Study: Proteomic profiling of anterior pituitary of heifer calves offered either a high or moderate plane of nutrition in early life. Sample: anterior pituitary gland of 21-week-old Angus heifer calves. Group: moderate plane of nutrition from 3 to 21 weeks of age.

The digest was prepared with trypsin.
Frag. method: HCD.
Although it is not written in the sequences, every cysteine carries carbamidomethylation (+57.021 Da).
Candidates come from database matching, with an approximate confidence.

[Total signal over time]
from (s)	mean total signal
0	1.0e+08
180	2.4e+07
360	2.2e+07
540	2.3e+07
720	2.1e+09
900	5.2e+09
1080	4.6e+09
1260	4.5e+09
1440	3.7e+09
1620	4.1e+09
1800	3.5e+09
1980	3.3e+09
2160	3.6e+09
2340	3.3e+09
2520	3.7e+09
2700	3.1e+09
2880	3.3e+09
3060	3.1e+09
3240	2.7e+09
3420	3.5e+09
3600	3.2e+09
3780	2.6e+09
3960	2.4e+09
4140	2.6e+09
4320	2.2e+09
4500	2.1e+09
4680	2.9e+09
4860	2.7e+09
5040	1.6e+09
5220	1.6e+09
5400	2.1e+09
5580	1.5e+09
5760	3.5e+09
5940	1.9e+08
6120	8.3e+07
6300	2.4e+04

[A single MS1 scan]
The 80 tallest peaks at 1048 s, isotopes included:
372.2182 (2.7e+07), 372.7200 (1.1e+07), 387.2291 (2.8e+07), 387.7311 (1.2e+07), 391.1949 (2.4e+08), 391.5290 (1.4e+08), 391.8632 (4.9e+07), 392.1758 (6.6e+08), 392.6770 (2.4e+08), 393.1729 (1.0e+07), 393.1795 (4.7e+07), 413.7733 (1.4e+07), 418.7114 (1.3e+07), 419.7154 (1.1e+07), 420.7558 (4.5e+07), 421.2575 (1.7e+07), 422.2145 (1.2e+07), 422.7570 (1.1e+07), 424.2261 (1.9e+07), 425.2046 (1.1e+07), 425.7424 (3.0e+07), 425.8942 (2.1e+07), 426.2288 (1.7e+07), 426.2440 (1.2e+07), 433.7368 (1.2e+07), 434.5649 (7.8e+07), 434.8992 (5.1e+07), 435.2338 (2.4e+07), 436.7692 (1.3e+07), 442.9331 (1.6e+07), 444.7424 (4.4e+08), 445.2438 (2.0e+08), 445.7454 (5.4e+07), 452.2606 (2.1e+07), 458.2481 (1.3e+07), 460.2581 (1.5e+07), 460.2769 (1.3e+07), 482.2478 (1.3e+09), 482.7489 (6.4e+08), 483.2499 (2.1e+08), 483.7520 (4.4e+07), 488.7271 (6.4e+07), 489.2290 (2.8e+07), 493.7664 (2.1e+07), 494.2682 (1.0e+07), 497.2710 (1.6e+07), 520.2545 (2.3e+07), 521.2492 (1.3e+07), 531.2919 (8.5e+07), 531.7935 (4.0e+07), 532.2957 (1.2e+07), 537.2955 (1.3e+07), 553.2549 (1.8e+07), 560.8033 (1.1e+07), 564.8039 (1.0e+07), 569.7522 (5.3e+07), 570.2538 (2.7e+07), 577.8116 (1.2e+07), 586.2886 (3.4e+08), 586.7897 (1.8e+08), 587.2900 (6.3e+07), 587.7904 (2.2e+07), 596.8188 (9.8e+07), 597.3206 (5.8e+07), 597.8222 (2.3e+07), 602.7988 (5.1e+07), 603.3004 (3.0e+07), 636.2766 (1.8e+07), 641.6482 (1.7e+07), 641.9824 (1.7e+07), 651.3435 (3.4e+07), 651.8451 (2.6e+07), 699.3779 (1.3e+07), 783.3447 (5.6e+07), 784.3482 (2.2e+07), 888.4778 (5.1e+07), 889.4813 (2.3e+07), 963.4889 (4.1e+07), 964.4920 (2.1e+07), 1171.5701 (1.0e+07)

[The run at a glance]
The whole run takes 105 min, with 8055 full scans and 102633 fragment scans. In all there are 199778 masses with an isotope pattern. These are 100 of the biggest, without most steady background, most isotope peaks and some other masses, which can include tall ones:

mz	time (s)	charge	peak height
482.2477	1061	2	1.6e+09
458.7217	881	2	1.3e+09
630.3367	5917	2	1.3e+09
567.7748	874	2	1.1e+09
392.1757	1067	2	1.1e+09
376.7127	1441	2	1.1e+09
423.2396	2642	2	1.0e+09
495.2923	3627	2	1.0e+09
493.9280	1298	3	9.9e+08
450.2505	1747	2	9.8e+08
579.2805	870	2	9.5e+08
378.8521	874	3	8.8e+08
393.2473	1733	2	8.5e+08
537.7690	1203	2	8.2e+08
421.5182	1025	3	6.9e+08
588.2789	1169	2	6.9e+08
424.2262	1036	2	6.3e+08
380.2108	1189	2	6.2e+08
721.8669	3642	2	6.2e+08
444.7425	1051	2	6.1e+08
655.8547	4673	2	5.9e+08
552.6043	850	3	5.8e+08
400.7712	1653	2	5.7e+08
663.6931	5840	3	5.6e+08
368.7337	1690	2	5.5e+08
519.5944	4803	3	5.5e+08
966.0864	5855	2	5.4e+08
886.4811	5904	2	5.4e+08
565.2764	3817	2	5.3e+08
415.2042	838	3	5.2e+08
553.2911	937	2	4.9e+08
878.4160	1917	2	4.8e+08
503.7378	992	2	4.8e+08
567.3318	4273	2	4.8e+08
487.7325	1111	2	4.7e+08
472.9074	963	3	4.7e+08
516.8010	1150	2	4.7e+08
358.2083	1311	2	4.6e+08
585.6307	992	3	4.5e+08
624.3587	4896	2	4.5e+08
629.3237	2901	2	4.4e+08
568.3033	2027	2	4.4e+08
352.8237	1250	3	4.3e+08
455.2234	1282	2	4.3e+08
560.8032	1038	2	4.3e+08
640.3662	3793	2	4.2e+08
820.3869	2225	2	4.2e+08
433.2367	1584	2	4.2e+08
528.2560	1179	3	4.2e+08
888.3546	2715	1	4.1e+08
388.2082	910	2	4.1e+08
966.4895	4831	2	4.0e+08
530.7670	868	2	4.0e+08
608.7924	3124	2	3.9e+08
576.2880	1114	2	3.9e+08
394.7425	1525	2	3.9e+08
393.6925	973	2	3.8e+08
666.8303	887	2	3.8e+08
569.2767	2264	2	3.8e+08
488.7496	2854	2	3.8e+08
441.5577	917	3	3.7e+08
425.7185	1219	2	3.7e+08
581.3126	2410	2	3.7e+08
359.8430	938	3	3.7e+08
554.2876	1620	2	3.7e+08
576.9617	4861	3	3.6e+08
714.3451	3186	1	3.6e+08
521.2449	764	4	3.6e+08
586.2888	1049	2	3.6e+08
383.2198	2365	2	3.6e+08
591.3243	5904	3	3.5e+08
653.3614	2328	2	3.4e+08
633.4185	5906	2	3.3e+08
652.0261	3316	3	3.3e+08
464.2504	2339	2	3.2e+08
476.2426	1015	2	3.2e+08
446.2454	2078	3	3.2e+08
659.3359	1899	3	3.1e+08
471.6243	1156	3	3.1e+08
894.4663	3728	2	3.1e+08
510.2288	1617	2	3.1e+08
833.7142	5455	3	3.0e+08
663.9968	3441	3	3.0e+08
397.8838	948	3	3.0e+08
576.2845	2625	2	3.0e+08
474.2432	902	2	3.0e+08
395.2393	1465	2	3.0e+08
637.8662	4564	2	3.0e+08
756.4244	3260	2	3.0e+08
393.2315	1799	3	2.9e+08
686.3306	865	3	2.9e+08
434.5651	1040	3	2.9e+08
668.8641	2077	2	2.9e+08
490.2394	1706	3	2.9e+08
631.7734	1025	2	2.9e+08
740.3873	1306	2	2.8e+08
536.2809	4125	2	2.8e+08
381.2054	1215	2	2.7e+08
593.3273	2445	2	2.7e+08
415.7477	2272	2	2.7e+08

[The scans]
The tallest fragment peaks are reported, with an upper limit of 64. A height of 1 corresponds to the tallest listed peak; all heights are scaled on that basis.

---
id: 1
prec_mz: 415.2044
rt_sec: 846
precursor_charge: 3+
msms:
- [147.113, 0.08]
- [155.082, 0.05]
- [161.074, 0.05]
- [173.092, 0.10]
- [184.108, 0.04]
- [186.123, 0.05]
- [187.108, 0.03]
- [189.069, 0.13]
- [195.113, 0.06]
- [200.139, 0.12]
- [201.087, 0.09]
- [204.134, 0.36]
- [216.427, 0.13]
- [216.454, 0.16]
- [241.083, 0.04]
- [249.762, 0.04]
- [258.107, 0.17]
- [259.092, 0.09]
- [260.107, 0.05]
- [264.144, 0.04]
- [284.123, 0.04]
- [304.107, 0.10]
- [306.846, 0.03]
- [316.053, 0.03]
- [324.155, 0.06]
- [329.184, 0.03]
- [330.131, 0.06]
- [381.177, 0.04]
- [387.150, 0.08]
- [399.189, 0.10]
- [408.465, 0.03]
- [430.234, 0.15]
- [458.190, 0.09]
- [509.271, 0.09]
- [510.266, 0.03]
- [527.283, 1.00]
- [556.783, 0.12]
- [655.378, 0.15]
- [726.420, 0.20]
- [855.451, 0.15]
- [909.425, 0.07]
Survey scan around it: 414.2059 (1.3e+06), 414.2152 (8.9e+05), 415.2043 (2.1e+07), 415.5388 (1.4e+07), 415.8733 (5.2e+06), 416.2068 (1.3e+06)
Matched peaks:
527.283: y5
204.134: y2
726.420: y7
258.107: internal GAE
430.234: y4
855.451: y8
655.378: y6
189.069: b2
556.783: y11^2+
200.139: internal AK
173.092: internal AE-CO
201.087: internal AE
259.092: internal EE
509.271: y5-H2O
147.113: y1
387.150: internal GAEE
330.131: internal AEE
195.113: internal PP
324.155: internal PPE
260.107: b3
161.074: a2
186.123: y2-H2O
264.144: y5^2+
241.083: internal EE-H2O
284.123: internal PEG
381.177: internal PPEG
329.184: internal EAK
187.108: y2-NH3
Proposed peptide: MGAEEAKPPEGK
Conf.: secure
Close rivals: -
Source protein: Chromogranin-A (CHGA, P05059)

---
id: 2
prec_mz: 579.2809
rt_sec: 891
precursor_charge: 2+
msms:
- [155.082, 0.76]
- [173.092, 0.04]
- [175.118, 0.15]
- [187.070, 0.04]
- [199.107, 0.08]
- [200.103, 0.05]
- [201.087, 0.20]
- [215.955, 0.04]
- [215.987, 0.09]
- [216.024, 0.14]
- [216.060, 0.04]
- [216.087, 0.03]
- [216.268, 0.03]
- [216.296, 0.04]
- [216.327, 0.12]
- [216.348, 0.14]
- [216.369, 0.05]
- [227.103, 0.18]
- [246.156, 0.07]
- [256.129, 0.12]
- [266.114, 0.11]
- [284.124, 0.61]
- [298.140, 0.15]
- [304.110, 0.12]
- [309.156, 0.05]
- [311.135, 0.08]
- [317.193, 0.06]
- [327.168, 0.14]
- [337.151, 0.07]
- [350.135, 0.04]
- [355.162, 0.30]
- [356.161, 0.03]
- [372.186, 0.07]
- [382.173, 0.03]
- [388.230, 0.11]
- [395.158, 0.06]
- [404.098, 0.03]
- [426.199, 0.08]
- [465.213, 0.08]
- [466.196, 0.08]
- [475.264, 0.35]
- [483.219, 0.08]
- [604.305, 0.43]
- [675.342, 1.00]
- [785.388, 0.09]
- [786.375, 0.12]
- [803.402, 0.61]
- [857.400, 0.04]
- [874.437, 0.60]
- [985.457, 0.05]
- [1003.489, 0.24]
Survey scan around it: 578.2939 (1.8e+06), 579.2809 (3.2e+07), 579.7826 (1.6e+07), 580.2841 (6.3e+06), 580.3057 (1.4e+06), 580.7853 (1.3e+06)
Matched peaks:
675.342: y7
155.082: b2
284.124: b3
803.402: y8
874.437: y9
604.305: y6
475.264: y5
355.162: b4
1003.489: y10
201.087: internal EA
227.103: internal PE
175.118: y1
298.140: internal PEA
327.168: a4
256.129: a3
786.375: y8-NH3
266.114: b3-H2O
388.230: y4
785.388: y8-H2O
466.196: b5-NH3
199.107: internal PE-CO
465.213: b5-H2O
426.199: internal PEAQ
483.219: b5
337.151: b4-H2O
246.156: y2
317.193: y3
200.103: internal AQ
173.092: internal EA-CO
Proposed peptide: GPEAQAESAAAR
Conf.: secure
Close rivals: -
Source protein: Pro-opiomelanocortin (POMC, P01190)

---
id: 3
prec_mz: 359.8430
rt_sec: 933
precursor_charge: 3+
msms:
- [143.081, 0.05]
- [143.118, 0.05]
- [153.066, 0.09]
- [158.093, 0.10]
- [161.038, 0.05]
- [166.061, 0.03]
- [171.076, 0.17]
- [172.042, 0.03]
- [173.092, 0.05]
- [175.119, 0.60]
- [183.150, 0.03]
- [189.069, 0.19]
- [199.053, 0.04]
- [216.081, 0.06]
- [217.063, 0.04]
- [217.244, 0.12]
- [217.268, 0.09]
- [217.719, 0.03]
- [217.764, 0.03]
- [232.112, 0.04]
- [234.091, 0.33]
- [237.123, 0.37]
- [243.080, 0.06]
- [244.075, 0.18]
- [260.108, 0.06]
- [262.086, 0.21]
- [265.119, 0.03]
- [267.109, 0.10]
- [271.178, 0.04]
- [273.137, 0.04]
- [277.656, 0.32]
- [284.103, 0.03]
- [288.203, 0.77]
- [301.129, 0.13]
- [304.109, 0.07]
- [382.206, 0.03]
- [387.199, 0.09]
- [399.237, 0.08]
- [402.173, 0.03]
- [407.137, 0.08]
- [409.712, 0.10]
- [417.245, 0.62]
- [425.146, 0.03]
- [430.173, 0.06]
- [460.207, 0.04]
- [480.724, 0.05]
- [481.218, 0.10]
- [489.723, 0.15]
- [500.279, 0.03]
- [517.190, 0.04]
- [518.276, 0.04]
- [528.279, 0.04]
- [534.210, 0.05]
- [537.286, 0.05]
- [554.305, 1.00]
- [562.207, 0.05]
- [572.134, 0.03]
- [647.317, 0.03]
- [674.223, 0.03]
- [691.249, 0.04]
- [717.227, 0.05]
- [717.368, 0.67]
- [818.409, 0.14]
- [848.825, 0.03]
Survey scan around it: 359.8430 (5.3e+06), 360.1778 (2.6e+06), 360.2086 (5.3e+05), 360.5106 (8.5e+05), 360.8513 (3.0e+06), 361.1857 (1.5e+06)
Matched peaks:
554.305: y4
288.203: y2
717.368: y5
417.245: y3
175.119: y1
237.123: internal TY-CO
234.091: internal CT-CO
277.656: y4^2+
262.086: internal CT
244.075: internal CT-H2O
489.723: y7^2+
818.409: y6
301.129: internal YH
267.109: internal HE
481.218: y7-NH3^2+
158.093: y1-NH3
409.712: y6^2+
399.237: y3-H2O
407.137: internal CTY-H2O
260.108: b2
430.173: internal YHE
562.207: internal CTYH
480.724: y7-H2O^2+
232.112: a2
273.137: internal YH-CO
271.178: y2-NH3
425.146: internal CTY
265.119: internal TY
Proposed peptide: VCTYHELR
Conf.: secure
Close rivals: -
Source protein: Lutropin subunit beta (LHB, P04651)

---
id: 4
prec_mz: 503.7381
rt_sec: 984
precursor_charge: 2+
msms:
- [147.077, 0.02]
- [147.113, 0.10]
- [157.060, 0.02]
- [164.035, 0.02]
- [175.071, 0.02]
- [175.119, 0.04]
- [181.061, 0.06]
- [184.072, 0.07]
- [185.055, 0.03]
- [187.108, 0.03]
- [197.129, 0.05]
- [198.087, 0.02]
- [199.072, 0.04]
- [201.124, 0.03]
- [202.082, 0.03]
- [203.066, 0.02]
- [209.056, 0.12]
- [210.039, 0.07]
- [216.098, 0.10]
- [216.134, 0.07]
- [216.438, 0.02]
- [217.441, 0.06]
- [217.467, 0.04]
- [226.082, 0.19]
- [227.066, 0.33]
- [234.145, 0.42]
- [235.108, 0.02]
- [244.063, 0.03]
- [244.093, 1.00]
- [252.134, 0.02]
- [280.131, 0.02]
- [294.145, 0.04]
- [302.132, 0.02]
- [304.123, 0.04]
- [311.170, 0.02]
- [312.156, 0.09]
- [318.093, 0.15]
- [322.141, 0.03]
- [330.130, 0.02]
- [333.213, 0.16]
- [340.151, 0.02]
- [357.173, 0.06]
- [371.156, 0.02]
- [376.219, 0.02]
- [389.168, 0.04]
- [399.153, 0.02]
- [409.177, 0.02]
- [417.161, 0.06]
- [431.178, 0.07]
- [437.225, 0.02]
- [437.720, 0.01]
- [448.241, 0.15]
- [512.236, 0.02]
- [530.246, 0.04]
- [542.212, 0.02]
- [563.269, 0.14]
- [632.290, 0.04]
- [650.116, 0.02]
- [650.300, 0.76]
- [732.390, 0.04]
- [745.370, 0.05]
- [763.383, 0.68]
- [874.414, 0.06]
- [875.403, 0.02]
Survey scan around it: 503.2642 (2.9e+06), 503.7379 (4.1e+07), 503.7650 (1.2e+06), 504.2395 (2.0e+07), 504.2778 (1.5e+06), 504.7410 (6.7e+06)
Matched peaks:
244.093: b2
650.300: y6
763.383: y7
234.145: y2
227.066: b2-NH3
226.082: b2-H2O
333.213: y3
448.241: y4
318.093: internal SDD
563.269: y5
216.098: a2
147.113: y1
216.134: y2-H2O
431.178: internal LSDD
874.414: y8-NH3
417.161: internal SDDV
357.173: b3
745.370: y7-H2O
632.290: y6-H2O
187.108: internal VS
201.124: internal LS
185.055: internal SD-H2O
175.071: internal SD-CO
203.066: internal SD
330.130: internal DDV
542.212: b5-NH3
340.151: b3-NH3
302.132: internal DVS
Proposed peptide: DQLSDDVSK
Conf.: secure
Close rivals: -
Source protein: Secretogranin-2 (SCG2, P20616)

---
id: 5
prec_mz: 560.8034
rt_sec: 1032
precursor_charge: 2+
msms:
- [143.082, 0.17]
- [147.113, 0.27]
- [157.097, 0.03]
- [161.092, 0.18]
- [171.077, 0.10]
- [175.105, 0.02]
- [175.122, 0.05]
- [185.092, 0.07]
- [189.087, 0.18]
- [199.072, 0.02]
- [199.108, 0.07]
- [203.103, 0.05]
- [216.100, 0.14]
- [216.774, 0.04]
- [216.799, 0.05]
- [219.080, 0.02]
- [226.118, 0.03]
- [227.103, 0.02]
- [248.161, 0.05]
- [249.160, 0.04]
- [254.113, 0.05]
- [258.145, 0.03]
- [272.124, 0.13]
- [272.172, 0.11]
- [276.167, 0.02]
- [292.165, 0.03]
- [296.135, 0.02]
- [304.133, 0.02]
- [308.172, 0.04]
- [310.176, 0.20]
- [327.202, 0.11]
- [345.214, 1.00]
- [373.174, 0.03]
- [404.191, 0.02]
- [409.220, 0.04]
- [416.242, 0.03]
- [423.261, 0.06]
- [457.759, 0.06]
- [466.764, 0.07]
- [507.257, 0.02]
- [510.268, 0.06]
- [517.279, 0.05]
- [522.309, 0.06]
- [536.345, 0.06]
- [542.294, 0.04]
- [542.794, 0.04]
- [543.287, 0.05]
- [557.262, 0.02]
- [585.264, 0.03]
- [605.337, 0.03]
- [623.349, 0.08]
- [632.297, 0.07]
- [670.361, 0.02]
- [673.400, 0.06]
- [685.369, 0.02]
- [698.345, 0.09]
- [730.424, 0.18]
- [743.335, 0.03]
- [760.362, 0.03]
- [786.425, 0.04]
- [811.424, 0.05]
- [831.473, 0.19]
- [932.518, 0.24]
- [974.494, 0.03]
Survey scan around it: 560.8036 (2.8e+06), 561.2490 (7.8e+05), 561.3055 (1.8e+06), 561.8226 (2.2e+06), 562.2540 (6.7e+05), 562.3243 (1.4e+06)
Matched peaks:
147.113: y1
932.518: y8
310.176: y2
831.473: y7
189.087: b2
161.092: a2
730.424: y6
272.124: b3-H2O
171.077: b2-H2O
698.345: b7
466.764: y8^2+
185.092: internal TT-H2O
423.261: y3
457.759: y8-H2O^2+
673.400: y5
536.345: y4
203.103: internal TT
811.424: b8
308.172: internal GHL
409.220: internal TGHL
292.165: y2-H2O
585.264: b6
416.242: y7^2+
974.494: b9
373.174: b4-H2O
296.135: internal TGH
Proposed peptide: STTTGHLIYK
Conf.: secure
Close rivals: -
Source protein: Elongation factor 1-alpha 1 (EEF1A1, P68103) (or a close relative)

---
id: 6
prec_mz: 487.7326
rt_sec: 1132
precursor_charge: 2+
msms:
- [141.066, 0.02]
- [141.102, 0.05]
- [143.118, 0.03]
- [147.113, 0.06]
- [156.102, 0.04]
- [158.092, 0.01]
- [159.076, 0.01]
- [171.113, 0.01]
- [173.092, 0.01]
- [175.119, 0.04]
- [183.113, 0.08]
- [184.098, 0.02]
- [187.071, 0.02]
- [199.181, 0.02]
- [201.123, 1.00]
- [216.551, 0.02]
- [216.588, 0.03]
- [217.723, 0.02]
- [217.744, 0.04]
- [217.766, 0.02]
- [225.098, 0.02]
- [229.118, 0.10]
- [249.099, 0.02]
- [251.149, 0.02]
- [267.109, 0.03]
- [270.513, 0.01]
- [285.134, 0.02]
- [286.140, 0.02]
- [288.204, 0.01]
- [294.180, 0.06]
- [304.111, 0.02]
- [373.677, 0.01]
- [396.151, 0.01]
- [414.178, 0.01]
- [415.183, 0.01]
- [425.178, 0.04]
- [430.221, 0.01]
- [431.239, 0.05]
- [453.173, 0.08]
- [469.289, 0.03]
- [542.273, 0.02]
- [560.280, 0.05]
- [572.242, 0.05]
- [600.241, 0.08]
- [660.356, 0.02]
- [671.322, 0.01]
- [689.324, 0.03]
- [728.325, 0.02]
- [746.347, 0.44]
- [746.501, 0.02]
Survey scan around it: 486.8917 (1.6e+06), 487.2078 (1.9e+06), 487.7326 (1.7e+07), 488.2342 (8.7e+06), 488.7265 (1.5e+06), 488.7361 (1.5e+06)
Matched peaks:
201.123: a2
746.347: y6
229.118: b2
453.173: internal GEEH
147.113: y1
294.180: y2
431.239: y3
560.280: y4
143.118: internal LG-CO
689.324: y5
267.109: internal EH
542.273: y4-H2O
286.140: b3
187.071: internal GE
285.134: internal HF
249.099: internal EH-H2O
373.677: y6^2+
171.113: internal LG
415.183: b4
396.151: internal EEH
159.076: internal GE-CO
414.178: internal EHF
430.221: y7^2+
Proposed peptide: DLGEEHFK
Conf.: secure
Close rivals: -
Source protein: Albumin (ALB, P02769)

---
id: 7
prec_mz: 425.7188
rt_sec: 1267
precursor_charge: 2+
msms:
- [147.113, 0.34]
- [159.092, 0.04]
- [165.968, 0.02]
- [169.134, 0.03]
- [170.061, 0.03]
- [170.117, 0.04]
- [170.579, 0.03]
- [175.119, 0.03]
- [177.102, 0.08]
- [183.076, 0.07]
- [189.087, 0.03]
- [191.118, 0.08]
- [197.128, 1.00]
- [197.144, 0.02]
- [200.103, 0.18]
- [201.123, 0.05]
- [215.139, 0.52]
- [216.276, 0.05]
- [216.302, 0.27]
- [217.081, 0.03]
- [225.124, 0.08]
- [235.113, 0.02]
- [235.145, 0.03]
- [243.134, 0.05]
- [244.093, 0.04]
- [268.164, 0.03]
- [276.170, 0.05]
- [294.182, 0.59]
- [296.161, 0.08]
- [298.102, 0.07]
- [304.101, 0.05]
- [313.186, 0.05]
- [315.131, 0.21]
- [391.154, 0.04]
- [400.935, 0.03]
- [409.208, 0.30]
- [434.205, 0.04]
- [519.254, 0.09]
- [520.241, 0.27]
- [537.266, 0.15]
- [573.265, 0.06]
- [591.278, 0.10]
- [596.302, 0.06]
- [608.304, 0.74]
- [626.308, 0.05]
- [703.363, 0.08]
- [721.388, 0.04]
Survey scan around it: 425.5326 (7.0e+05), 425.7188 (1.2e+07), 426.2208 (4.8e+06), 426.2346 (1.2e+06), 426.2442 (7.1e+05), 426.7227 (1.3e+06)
Matched peaks:
608.304: y5
294.182: y2
215.139: a2
147.113: y1
409.208: y3
520.241: y4-NH3
315.131: internal AQD
200.103: internal AQ
537.266: y4
591.278: y5-NH3
519.254: y4-H2O
225.124: b2-H2O
296.161: b3-H2O
313.186: internal IAQ
276.170: y2-H2O
243.134: b2
244.093: internal QD
721.388: y6
Proposed peptide: EIAQDFK
Conf.: secure
Close rivals: -
Source protein: Histone H3.2 (P84227) (or a close relative)

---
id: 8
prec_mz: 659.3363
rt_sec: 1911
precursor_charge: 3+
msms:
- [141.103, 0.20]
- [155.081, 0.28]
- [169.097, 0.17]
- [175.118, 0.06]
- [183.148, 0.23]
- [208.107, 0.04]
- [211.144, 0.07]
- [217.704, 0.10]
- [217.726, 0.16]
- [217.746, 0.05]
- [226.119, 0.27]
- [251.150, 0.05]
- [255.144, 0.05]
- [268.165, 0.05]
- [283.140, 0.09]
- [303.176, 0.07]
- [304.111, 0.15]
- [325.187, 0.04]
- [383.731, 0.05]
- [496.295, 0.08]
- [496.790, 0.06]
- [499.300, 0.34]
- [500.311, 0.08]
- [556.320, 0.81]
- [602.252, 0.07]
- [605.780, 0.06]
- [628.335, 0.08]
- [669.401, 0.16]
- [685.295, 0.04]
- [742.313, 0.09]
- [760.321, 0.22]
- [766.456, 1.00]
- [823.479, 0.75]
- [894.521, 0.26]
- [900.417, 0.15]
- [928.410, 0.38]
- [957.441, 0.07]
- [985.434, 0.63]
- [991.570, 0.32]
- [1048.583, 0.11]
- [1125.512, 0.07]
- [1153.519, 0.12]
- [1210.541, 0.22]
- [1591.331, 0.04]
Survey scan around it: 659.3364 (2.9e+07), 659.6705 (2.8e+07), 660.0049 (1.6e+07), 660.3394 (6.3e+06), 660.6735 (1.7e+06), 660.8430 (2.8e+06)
Matched peaks:
766.456: y8
556.320: y6
823.479: y9
985.434: b11
928.410: b10
499.300: y5
991.570: y11
155.081: internal GP
226.119: internal GPA
894.521: y10
183.148: internal PI-CO
760.321: b8
1210.541: b14
141.103: internal PA-CO
169.097: internal PA
669.401: y7
900.417: a10
1153.519: b13
1048.583: y12
283.140: internal GPAG
742.313: b8-H2O
496.295: y11^2+
211.144: internal PI
957.441: a11
303.176: y3
602.252: b6
605.780: b14^2+
175.118: y1
268.165: internal GPI
383.731: y8^2+
325.187: internal GPIG
685.295: b7-H2O
Proposed peptide: SGDRGETGPAGPAGPIGPVGAR
Conf.: secure
Close rivals: -
Source protein: Collagen alpha-1(I) chain (COL1A1, P02453)

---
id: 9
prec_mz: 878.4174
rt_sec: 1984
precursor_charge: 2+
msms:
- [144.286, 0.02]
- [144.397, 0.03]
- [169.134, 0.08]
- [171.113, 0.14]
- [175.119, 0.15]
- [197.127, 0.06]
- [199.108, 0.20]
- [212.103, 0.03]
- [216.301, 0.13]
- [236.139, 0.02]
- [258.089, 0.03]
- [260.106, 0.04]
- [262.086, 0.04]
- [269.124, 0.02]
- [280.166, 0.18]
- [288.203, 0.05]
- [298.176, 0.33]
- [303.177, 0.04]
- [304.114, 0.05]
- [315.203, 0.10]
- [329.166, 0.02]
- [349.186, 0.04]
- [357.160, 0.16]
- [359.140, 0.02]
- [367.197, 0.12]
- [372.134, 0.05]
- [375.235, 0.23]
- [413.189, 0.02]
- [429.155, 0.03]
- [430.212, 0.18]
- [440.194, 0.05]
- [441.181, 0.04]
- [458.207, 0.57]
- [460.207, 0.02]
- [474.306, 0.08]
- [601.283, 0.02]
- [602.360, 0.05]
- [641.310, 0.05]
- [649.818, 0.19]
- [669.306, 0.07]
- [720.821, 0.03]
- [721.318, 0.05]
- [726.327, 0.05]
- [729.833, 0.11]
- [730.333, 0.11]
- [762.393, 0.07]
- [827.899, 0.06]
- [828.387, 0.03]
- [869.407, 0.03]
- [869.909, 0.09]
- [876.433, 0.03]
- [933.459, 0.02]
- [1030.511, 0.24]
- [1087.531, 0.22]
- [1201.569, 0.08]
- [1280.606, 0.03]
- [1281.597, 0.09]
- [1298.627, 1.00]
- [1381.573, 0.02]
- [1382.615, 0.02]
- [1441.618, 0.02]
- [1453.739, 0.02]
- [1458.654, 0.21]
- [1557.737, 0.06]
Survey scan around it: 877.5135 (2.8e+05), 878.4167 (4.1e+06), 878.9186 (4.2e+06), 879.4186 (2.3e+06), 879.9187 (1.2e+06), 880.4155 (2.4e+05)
Matched peaks:
1298.627: y12
458.207: b4
298.176: b3
1030.511: y9
375.235: y3
1087.531: y10
1458.654: y13
199.108: b2
649.818: y12^2+
430.212: a4
280.166: b3-H2O
357.160: internal PVC
175.119: y1
171.113: a2
730.333: y13^2+ 13C
729.833: y13^2+
1281.597: y12-NH3
869.909: parent-NH3^2+
169.134: internal PV-CO
474.306: y4
1201.569: y11
669.306: b6
762.393: y6
827.899: y15^2+
197.127: internal PV
1557.737: y14
440.194: b4-H2O
641.310: y12-NH3^2+
726.327: b7
721.318: y13-NH3^2+
288.203: y2
372.134: internal CPN
602.360: y5
260.106: internal VC
869.407: parent-H2O^2+
212.103: internal PN
258.089: internal CP
1280.606: y12-H2O
429.155: internal CPNG
720.821: y13-H2O^2+
876.433: y7
1441.618: y13-NH3
933.459: y8
601.283: y11^2+
269.124: internal PNG
Proposed peptide: TPVCPNGPGNCQVSLR
Conf.: secure
Close rivals: -
Source protein: Prolactin (PRL, P01239)

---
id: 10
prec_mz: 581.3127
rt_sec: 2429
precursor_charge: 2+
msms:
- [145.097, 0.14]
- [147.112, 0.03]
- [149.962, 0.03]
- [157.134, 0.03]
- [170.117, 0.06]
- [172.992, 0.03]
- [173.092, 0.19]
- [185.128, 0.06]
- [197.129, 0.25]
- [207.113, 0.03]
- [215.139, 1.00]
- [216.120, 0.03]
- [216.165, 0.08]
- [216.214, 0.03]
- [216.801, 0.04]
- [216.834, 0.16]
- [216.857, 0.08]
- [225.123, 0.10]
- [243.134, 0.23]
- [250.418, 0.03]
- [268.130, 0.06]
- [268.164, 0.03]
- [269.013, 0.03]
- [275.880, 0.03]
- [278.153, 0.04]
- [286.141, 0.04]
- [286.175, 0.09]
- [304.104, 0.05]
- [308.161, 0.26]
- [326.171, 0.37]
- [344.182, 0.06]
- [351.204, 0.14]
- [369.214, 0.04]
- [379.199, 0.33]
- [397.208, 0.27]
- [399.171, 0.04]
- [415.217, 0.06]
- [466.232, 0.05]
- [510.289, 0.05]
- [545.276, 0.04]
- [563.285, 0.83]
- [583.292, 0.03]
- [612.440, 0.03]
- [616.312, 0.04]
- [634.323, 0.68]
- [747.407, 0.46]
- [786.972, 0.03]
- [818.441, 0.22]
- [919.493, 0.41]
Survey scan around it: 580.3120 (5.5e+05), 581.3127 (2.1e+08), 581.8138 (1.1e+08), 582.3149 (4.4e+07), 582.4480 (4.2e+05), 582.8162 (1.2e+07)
Matched peaks:
215.139: a2
563.285: y5
634.323: y6
747.407: y7
919.493: y9
326.171: b3-H2O
379.199: y3
397.208: b4-H2O
243.134: b2
818.441: y8
173.092: internal TA
145.097: internal TA-CO
225.123: b2-H2O
286.175: internal ITA
344.182: b3
415.217: b4
268.130: internal PST-H2O
185.128: internal AL
466.232: y4
510.289: b5-H2O
616.312: y6-H2O
286.141: internal PST
278.153: y2
369.214: internal LAPS
545.276: y5-H2O
268.164: internal ITA-H2O
157.134: internal AL-CO
147.112: y1
Proposed peptide: EITALAPSTMK
Conf.: secure
Close rivals: -
Source protein: Actin, cytoplasmic 2 (ACTG1, P63258) (or a close relative)

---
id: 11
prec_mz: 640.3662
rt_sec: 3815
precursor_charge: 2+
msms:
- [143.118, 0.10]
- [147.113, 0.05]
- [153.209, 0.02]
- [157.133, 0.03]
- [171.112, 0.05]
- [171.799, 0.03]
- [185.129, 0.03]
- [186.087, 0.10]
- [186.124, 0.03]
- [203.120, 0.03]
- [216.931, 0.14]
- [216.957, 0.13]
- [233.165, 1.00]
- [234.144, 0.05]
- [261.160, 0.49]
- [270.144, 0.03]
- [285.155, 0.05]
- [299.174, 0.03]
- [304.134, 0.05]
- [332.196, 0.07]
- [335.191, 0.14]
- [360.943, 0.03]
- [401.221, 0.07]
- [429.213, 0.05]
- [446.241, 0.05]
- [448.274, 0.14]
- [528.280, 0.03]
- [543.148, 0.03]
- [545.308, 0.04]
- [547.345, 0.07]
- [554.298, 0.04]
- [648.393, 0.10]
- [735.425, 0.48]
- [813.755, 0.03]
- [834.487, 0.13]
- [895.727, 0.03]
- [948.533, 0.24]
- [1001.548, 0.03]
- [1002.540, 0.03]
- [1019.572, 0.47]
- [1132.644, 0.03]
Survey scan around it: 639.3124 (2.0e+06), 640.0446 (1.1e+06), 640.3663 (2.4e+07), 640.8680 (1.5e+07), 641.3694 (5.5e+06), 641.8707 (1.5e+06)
Matched peaks:
233.165: a2
261.160: b2
735.425: y7
1019.572: y10
948.533: y9
448.274: y4
335.191: y3
834.487: y8
186.087: internal AN
648.393: y6
332.196: b3
547.345: y5
234.144: y2
147.113: y1
429.213: b4-NH3
285.155: internal ANV
446.241: b4
545.308: b5
1132.644: y11
1002.540: y10-NH3
1001.548: y10-H2O
157.133: internal LA-CO
528.280: b5-NH3
185.129: internal LA
Proposed peptide: FLANVSTVLTSK
Conf.: secure
Close rivals: -
Source protein: Hemoglobin subunit alpha (HBA, P01966) (or a close relative)

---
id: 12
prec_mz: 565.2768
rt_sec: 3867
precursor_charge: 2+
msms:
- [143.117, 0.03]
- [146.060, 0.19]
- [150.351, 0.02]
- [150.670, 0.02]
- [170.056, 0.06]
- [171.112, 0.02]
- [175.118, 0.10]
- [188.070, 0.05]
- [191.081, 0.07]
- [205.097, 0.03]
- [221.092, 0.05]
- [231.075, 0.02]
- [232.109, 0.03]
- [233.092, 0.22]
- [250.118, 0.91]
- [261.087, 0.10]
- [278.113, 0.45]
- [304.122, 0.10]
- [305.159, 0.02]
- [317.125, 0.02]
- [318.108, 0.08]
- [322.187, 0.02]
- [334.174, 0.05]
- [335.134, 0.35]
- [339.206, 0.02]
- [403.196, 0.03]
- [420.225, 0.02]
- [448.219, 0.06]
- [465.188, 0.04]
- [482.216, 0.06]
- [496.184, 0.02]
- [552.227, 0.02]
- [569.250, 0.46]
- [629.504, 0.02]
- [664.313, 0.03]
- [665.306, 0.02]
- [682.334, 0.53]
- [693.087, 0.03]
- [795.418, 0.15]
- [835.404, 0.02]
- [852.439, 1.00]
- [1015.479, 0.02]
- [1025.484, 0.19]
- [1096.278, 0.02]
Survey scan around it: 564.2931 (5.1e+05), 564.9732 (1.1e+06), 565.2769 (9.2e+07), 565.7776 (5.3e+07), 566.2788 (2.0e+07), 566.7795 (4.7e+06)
Matched peaks:
852.439: y7
250.118: a2
682.334: y5
569.250: y4
278.113: b2
335.134: b3
795.418: y6
261.087: b2-NH3
175.118: y1
318.108: b3-NH3
482.216: y3
448.219: b4
221.092: internal YG
334.174: internal YGL
465.188: y3-NH3
143.117: internal GL-CO
305.159: y2-NH3
322.187: y2
420.225: a4
665.306: y5-NH3
317.125: b3-H2O
171.112: internal GL
552.227: y4-NH3
Proposed peptide: NYGLLSCFR
Conf.: secure
Close rivals: -
Source protein: Somatotropin (GH1, P01246)

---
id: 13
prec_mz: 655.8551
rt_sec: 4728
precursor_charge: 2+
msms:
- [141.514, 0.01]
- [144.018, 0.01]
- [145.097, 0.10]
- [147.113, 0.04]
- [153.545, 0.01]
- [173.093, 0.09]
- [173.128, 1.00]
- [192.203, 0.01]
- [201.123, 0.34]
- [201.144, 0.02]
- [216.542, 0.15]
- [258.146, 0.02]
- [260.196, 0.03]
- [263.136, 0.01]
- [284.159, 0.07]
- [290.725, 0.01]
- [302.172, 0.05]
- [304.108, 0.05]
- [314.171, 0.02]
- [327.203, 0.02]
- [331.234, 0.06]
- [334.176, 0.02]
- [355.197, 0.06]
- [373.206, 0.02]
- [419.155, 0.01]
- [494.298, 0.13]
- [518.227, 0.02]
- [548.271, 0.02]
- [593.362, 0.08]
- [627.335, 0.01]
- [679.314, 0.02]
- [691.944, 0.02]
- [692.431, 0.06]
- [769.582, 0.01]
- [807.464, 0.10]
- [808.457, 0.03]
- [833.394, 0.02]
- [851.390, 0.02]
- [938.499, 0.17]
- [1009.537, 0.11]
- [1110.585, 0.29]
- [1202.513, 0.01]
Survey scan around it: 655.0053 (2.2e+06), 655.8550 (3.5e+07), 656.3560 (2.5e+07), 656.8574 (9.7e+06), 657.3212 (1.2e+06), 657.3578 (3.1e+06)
Matched peaks:
173.128: a2
201.123: b2
1110.585: y10
938.499: y8
494.298: y4
1009.537: y9
807.464: y7
145.097: internal TA-CO
173.093: internal TA
593.362: y5
284.159: b3-H2O
692.431: y6
331.234: y3
355.197: b4-H2O
302.172: b3
147.113: y1
260.196: y2
373.206: b4
314.171: internal DVV
334.176: internal VYA
Proposed peptide: TVTAMDVVYALK
Conf.: secure
Close rivals: -
Source protein: Histone H4 (P62803)

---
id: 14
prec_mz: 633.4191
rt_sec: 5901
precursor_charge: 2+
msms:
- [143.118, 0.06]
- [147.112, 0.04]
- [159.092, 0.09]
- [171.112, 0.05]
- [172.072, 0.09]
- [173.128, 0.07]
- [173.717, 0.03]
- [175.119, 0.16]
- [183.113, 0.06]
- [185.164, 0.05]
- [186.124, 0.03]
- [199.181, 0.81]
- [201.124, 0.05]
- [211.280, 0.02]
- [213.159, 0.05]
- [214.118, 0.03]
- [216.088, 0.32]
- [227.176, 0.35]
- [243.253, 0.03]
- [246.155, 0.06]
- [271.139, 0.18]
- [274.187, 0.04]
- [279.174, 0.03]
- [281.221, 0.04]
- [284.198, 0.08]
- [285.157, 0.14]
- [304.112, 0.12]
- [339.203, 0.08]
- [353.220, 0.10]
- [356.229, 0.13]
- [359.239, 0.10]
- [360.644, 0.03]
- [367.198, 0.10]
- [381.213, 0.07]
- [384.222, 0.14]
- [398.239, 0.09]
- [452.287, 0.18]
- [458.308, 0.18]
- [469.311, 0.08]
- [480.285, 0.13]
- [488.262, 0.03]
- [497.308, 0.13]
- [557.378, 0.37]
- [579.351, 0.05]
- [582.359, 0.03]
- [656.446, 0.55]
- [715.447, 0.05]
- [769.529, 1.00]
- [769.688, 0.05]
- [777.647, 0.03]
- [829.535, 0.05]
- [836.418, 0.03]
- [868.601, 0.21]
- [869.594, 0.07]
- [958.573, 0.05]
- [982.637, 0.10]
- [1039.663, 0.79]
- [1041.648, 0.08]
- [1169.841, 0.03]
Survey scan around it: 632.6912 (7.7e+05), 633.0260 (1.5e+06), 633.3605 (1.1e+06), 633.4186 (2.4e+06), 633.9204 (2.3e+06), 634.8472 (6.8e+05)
Matched peaks:
769.529: y7
199.181: a2
1039.663: y10
656.446: y6
557.378: y5
227.176: b2
868.601: y8
458.308: y4
271.139: internal GNV
175.119: y1
285.157: internal LGN
384.222: internal LGNV
497.308: b5
480.285: b5-NH3
982.637: y9
359.239: y3
398.239: b4
172.072: internal GN
284.198: b3
469.311: a5
381.213: b4-NH3
143.118: internal LG-CO
246.155: y2
185.164: internal VL-CO
171.112: internal LG
213.159: internal VL
186.124: internal NV-CO
214.118: internal NV
Proposed peptide: LLGNVLVVVLAR
Conf.: secure
Close rivals: -
Source protein: Hemoglobin subunit beta (HBB, P02070) (or a close relative)

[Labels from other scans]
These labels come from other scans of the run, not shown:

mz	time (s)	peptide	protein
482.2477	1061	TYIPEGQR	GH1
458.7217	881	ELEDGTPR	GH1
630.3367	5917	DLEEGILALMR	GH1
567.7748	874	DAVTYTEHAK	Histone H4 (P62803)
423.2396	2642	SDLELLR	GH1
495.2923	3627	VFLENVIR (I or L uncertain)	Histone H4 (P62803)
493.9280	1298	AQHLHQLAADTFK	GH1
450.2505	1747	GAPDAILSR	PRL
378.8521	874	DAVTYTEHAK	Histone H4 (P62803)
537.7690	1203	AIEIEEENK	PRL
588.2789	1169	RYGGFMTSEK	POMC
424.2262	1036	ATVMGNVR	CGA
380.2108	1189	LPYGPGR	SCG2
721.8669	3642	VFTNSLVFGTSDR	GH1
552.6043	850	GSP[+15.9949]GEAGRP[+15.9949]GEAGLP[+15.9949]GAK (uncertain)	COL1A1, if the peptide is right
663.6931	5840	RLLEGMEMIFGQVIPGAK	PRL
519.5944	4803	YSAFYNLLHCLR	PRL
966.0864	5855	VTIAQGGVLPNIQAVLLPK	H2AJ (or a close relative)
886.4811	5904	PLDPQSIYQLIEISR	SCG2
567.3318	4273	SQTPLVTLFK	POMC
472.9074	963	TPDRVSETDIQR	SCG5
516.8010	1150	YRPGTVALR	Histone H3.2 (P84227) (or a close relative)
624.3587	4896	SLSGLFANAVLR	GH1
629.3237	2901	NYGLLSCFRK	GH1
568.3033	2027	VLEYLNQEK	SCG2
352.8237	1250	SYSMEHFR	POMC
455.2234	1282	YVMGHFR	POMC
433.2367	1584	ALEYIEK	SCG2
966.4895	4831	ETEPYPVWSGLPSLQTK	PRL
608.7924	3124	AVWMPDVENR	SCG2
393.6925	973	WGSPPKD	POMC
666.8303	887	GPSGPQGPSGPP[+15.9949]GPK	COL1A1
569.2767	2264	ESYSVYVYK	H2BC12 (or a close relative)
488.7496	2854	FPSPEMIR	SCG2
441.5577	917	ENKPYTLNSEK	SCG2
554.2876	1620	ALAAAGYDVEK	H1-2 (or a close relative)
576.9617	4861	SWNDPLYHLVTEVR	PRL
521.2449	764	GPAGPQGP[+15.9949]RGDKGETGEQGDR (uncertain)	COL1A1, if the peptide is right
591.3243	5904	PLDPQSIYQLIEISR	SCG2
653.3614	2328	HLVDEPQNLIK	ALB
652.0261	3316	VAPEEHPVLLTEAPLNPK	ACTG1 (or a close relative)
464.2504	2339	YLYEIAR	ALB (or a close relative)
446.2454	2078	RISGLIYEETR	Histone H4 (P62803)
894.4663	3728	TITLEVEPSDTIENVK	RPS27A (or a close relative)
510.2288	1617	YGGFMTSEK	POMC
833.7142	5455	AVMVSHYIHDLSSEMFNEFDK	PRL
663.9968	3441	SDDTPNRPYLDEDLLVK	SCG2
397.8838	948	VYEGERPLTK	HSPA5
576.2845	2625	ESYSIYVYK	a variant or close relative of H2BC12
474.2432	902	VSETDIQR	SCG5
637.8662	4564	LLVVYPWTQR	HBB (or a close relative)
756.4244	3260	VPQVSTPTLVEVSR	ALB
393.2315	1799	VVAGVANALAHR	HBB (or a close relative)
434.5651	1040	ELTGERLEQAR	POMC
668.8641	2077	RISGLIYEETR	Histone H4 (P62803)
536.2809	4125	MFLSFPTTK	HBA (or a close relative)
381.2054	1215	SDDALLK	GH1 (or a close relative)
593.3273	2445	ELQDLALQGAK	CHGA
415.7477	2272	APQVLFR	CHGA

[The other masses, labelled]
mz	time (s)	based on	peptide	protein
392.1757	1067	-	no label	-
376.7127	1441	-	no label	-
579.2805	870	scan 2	GPEAQAESAAAR	POMC
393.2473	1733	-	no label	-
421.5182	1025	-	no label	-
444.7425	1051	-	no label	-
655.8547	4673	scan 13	TVTAMDVVYALK	Histone H4 (P62803)
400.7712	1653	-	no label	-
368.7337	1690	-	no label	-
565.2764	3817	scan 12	NYGLLSCFR	GH1
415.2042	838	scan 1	MGAEEAKPPEGK	CHGA
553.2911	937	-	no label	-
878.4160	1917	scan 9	TPVCPNGPGNCQVSLR	PRL
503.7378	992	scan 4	DQLSDDVSK	SCG2
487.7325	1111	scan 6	DLGEEHFK	ALB
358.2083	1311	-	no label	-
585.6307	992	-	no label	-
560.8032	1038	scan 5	STTTGHLIYK	EEF1A1 (or a close relative)
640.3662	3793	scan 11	FLANVSTVLTSK	HBA (or a close relative)
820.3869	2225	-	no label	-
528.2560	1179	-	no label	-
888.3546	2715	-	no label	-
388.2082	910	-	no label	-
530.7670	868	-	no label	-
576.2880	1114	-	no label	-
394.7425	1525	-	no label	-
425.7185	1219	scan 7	EIAQDFK	Histone H3.2 (P84227) (or a close relative)
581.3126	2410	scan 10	EITALAPSTMK	ACTG1 (or a close relative)
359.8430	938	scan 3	VCTYHELR	LHB
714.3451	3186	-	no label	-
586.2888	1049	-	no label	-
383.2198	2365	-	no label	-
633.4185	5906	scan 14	LLGNVLVVVLAR	HBB (or a close relative)
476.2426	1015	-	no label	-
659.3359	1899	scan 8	SGDRGETGPAGPAGPIGPVGAR	COL1A1
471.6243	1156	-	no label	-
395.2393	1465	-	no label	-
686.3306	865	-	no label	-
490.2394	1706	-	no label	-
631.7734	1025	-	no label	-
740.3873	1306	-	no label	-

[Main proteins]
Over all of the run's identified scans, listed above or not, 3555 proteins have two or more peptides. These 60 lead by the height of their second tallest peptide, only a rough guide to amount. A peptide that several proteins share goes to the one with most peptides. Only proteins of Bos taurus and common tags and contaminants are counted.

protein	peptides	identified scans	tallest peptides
Somatotropin (GH1, P01246)	54	522	1.6e+09 1.3e+09 1.3e+09
Histone H4 (P62803)	20	144	1.1e+09 1.0e+09 5.9e+08
Prolactin (PRL, P01239)	56	343	9.8e+08 8.2e+08 5.6e+08
Pro-opiomelanocortin (POMC, P01190)	55	343	9.5e+08 6.9e+08 4.8e+08
Actin, cytoplasmic 2 (ACTG1, P63258)	41	182	1.1e+09 6.7e+08 4.2e+08
Histone H2B type 1-K (H2BC12, Q2M2T1) (or a close relative)	16	50	9.3e+08 5.8e+08 3.8e+08
Histone H2A.J (H2AJ, Q3ZBX9) (or a close relative)	8	87	8.5e+08 5.7e+08 5.4e+08
Secretogranin-2 (SCG2, P20616)	104	318	6.2e+08 5.4e+08 4.8e+08
Histone H3.2 (P84227)	11	24	5.1e+08 4.7e+08 3.7e+08
Collagen alpha-1(I) chain (COL1A1, P02453)	39	99	5.8e+08 3.8e+08 3.6e+08
Histone H1.2 (H1-2, P02253)	14	34	3.7e+08 3.7e+08 1.3e+08
Albumin (ALB, P02769)	55	311	4.7e+08 3.4e+08 3.2e+08
Ubiquitin-ribosomal protein eS31 fusion protein (RPS27A, P62992)	10	47	3.2e+08 3.1e+08 2.8e+08
Hemoglobin subunit beta (HBB, P02070)	19	87	3.3e+08 3.0e+08 2.9e+08
Neuroendocrine protein 7B2 (SCG5, Q2HJG0)	15	37	4.7e+08 3.0e+08 1.3e+08
Hemoglobin subunit alpha (HBA, P01966)	21	94	4.2e+08 2.8e+08 2.4e+08
Chromogranin-A (CHGA, P05059)	67	135	5.2e+08 2.7e+08 2.7e+08
Elongation factor 1-alpha 1 (EEF1A1, P68103)	25	141	4.3e+08 2.2e+08 1.4e+08
14-3-3 protein epsilon (YWHAE, P62261)	21	56	2.4e+08 2.2e+08 1.7e+08
Tubulin beta-4B chain (TUBB4B, Q3MHM5)	33	121	3.6e+08 2.1e+08 1.4e+08
Immunoglobulin superfamily member 1 (IGSF1, A0AAA9SNC4)	23	57	2.5e+08 2.0e+08 1.9e+08
Tubulin alpha-1B chain (P81947) (or a close relative)	29	111	2.1e+08 1.9e+08 1.6e+08
Alpha-enolase (ENO1, Q9XSJ4)	33	90	1.9e+08 1.8e+08 1.2e+08
Glyceraldehyde-3-phosphate dehydrogenase (GAPDH, P10096)	23	77	2.4e+08 1.8e+08 1.7e+08
Endoplasmic reticulum chaperone BiP (HSPA5, Q0VCX2)	39	103	3.0e+08 1.7e+08 1.6e+08
Collagen alpha-2(I) chain (COL1A2, P02465)	52	89	2.3e+08 1.7e+08 1.4e+08
Heterogeneous nuclear ribonucleoproteins A2/B1 (HNRNPA2B1, Q2HJ60)	31	61	2.2e+08 1.7e+08 1.4e+08
Secretogranin-1 (CHGB, P23389)	58	96	1.5e+08 1.4e+08 1.2e+08
Pyruvate kinase (PKM2, Q3ZC87)	46	90	1.3e+08 1.2e+08 9.8e+07
Calreticulin (CALR, P52193)	24	48	2.1e+08 1.2e+08 9.9e+07
Ubiquitin carboxyl-terminal hydrolase isozyme L1 (UCHL1, P23356)	13	46	1.8e+08 1.2e+08 1.1e+08
Heat shock protein beta-1 (HSPB1, Q3T149)	17	42	1.4e+08 1.2e+08 9.3e+07
Aldo-keto reductase family 1 member B1 (AKR1B1, P16116)	23	40	1.3e+08 1.2e+08 9.7e+07
Heat shock protein HSP 90-alpha (HSP90AA1, Q76LV2)	45	114	1.7e+08 1.1e+08 1.0e+08
Peptidyl-prolyl cis-trans isomerase A (PPIA, P62935)	11	35	1.2e+08 1.1e+08 8.9e+07
Parkinson disease protein 7 homolog (PARK7, Q5E946)	15	30	1.2e+08 1.1e+08 1.1e+08
Glycoprotein hormones alpha chain (CGA, P01217)	9	16	6.3e+08 1.1e+08 4.9e+07
Macrophage migration inhibitory factor (MIF, P80177)	3	8	1.2e+08 1.1e+08 6.6e+05
Phosphatidylethanolamine-binding protein 1 (PEBP1, P13696)	14	29	1.0e+08 9.9e+07 7.8e+07
Keratin, type II cytoskeletal 8 (KRT8, P05786)	44	70	9.8e+07 9.8e+07 6.4e+07
Peroxiredoxin-1 (PRDX1, Q5E947)	15	35	9.2e+07 9.2e+07 9.1e+07
Heterogeneous nuclear ribonucleoprotein A1 (HNRNPA1, P09867)	21	29	1.2e+08 9.2e+07 4.4e+07
ATP synthase F(1) complex catalytic subunit beta, mitochondrial (ATP5F1B, P00829)	25	63	9.1e+07 9.1e+07 8.3e+07
Adenosylhomocysteinase (AHCY, Q3MHL4)	20	36	1.1e+08 9.1e+07 7.4e+07
Endoplasmin (HSP90B1, Q95M18)	39	66	1.2e+08 9.0e+07 8.0e+07
ATP synthase F(1) complex subunit alpha, mitochondrial (ATP5F1A, P19483)	31	71	9.5e+07 8.9e+07 7.5e+07
Heat shock cognate 71 kDa protein (HSPA8, P19120)	29	63	9.6e+07 8.4e+07 6.8e+07
Triosephosphate isomerase (TPI1, Q5E956)	20	48	1.4e+08 8.4e+07 7.2e+07
Calmodulin (CALM, P62157)	10	27	1.6e+08 8.3e+07 8.1e+07
Prelamin-A/C (LMNA, A0AAA9SIS5)	45	68	1.3e+08 8.2e+07 6.5e+07
Protein disulfide-isomerase A3 (PDIA3, P38657)	43	83	8.1e+07 7.9e+07 7.8e+07
Secretogranin-3 (SCG3, A6QLI2)	25	41	8.4e+07 7.7e+07 6.5e+07
Peroxiredoxin-2 (PRDX2, Q9BGI3)	11	23	8.3e+07 7.7e+07 5.5e+07
5'-3' exonuclease PLD3 (PLD3, Q2KJJ8)	18	33	7.7e+07 7.5e+07 4.9e+07
Clusterin (CLU, P17697)	13	20	8.7e+07 7.4e+07 6.8e+07
Methanethiol oxidase (SELENBP1, Q2KJ32)	30	64	7.8e+07 7.3e+07 5.7e+07
Heterogeneous nuclear ribonucleoprotein K (HNRNPK, Q3T0D0)	26	56	9.6e+07 7.3e+07 7.1e+07
Collagen alpha-1(III) chain (COL3A1, P04258)	32	46	9.4e+07 7.3e+07 5.5e+07
Malate dehydrogenase, cytoplasmic (MDH1, Q3T145)	12	29	8.3e+07 7.3e+07 6.8e+07
Thioredoxin (TXN, O97680)	7	12	9.0e+07 7.2e+07 2.1e+07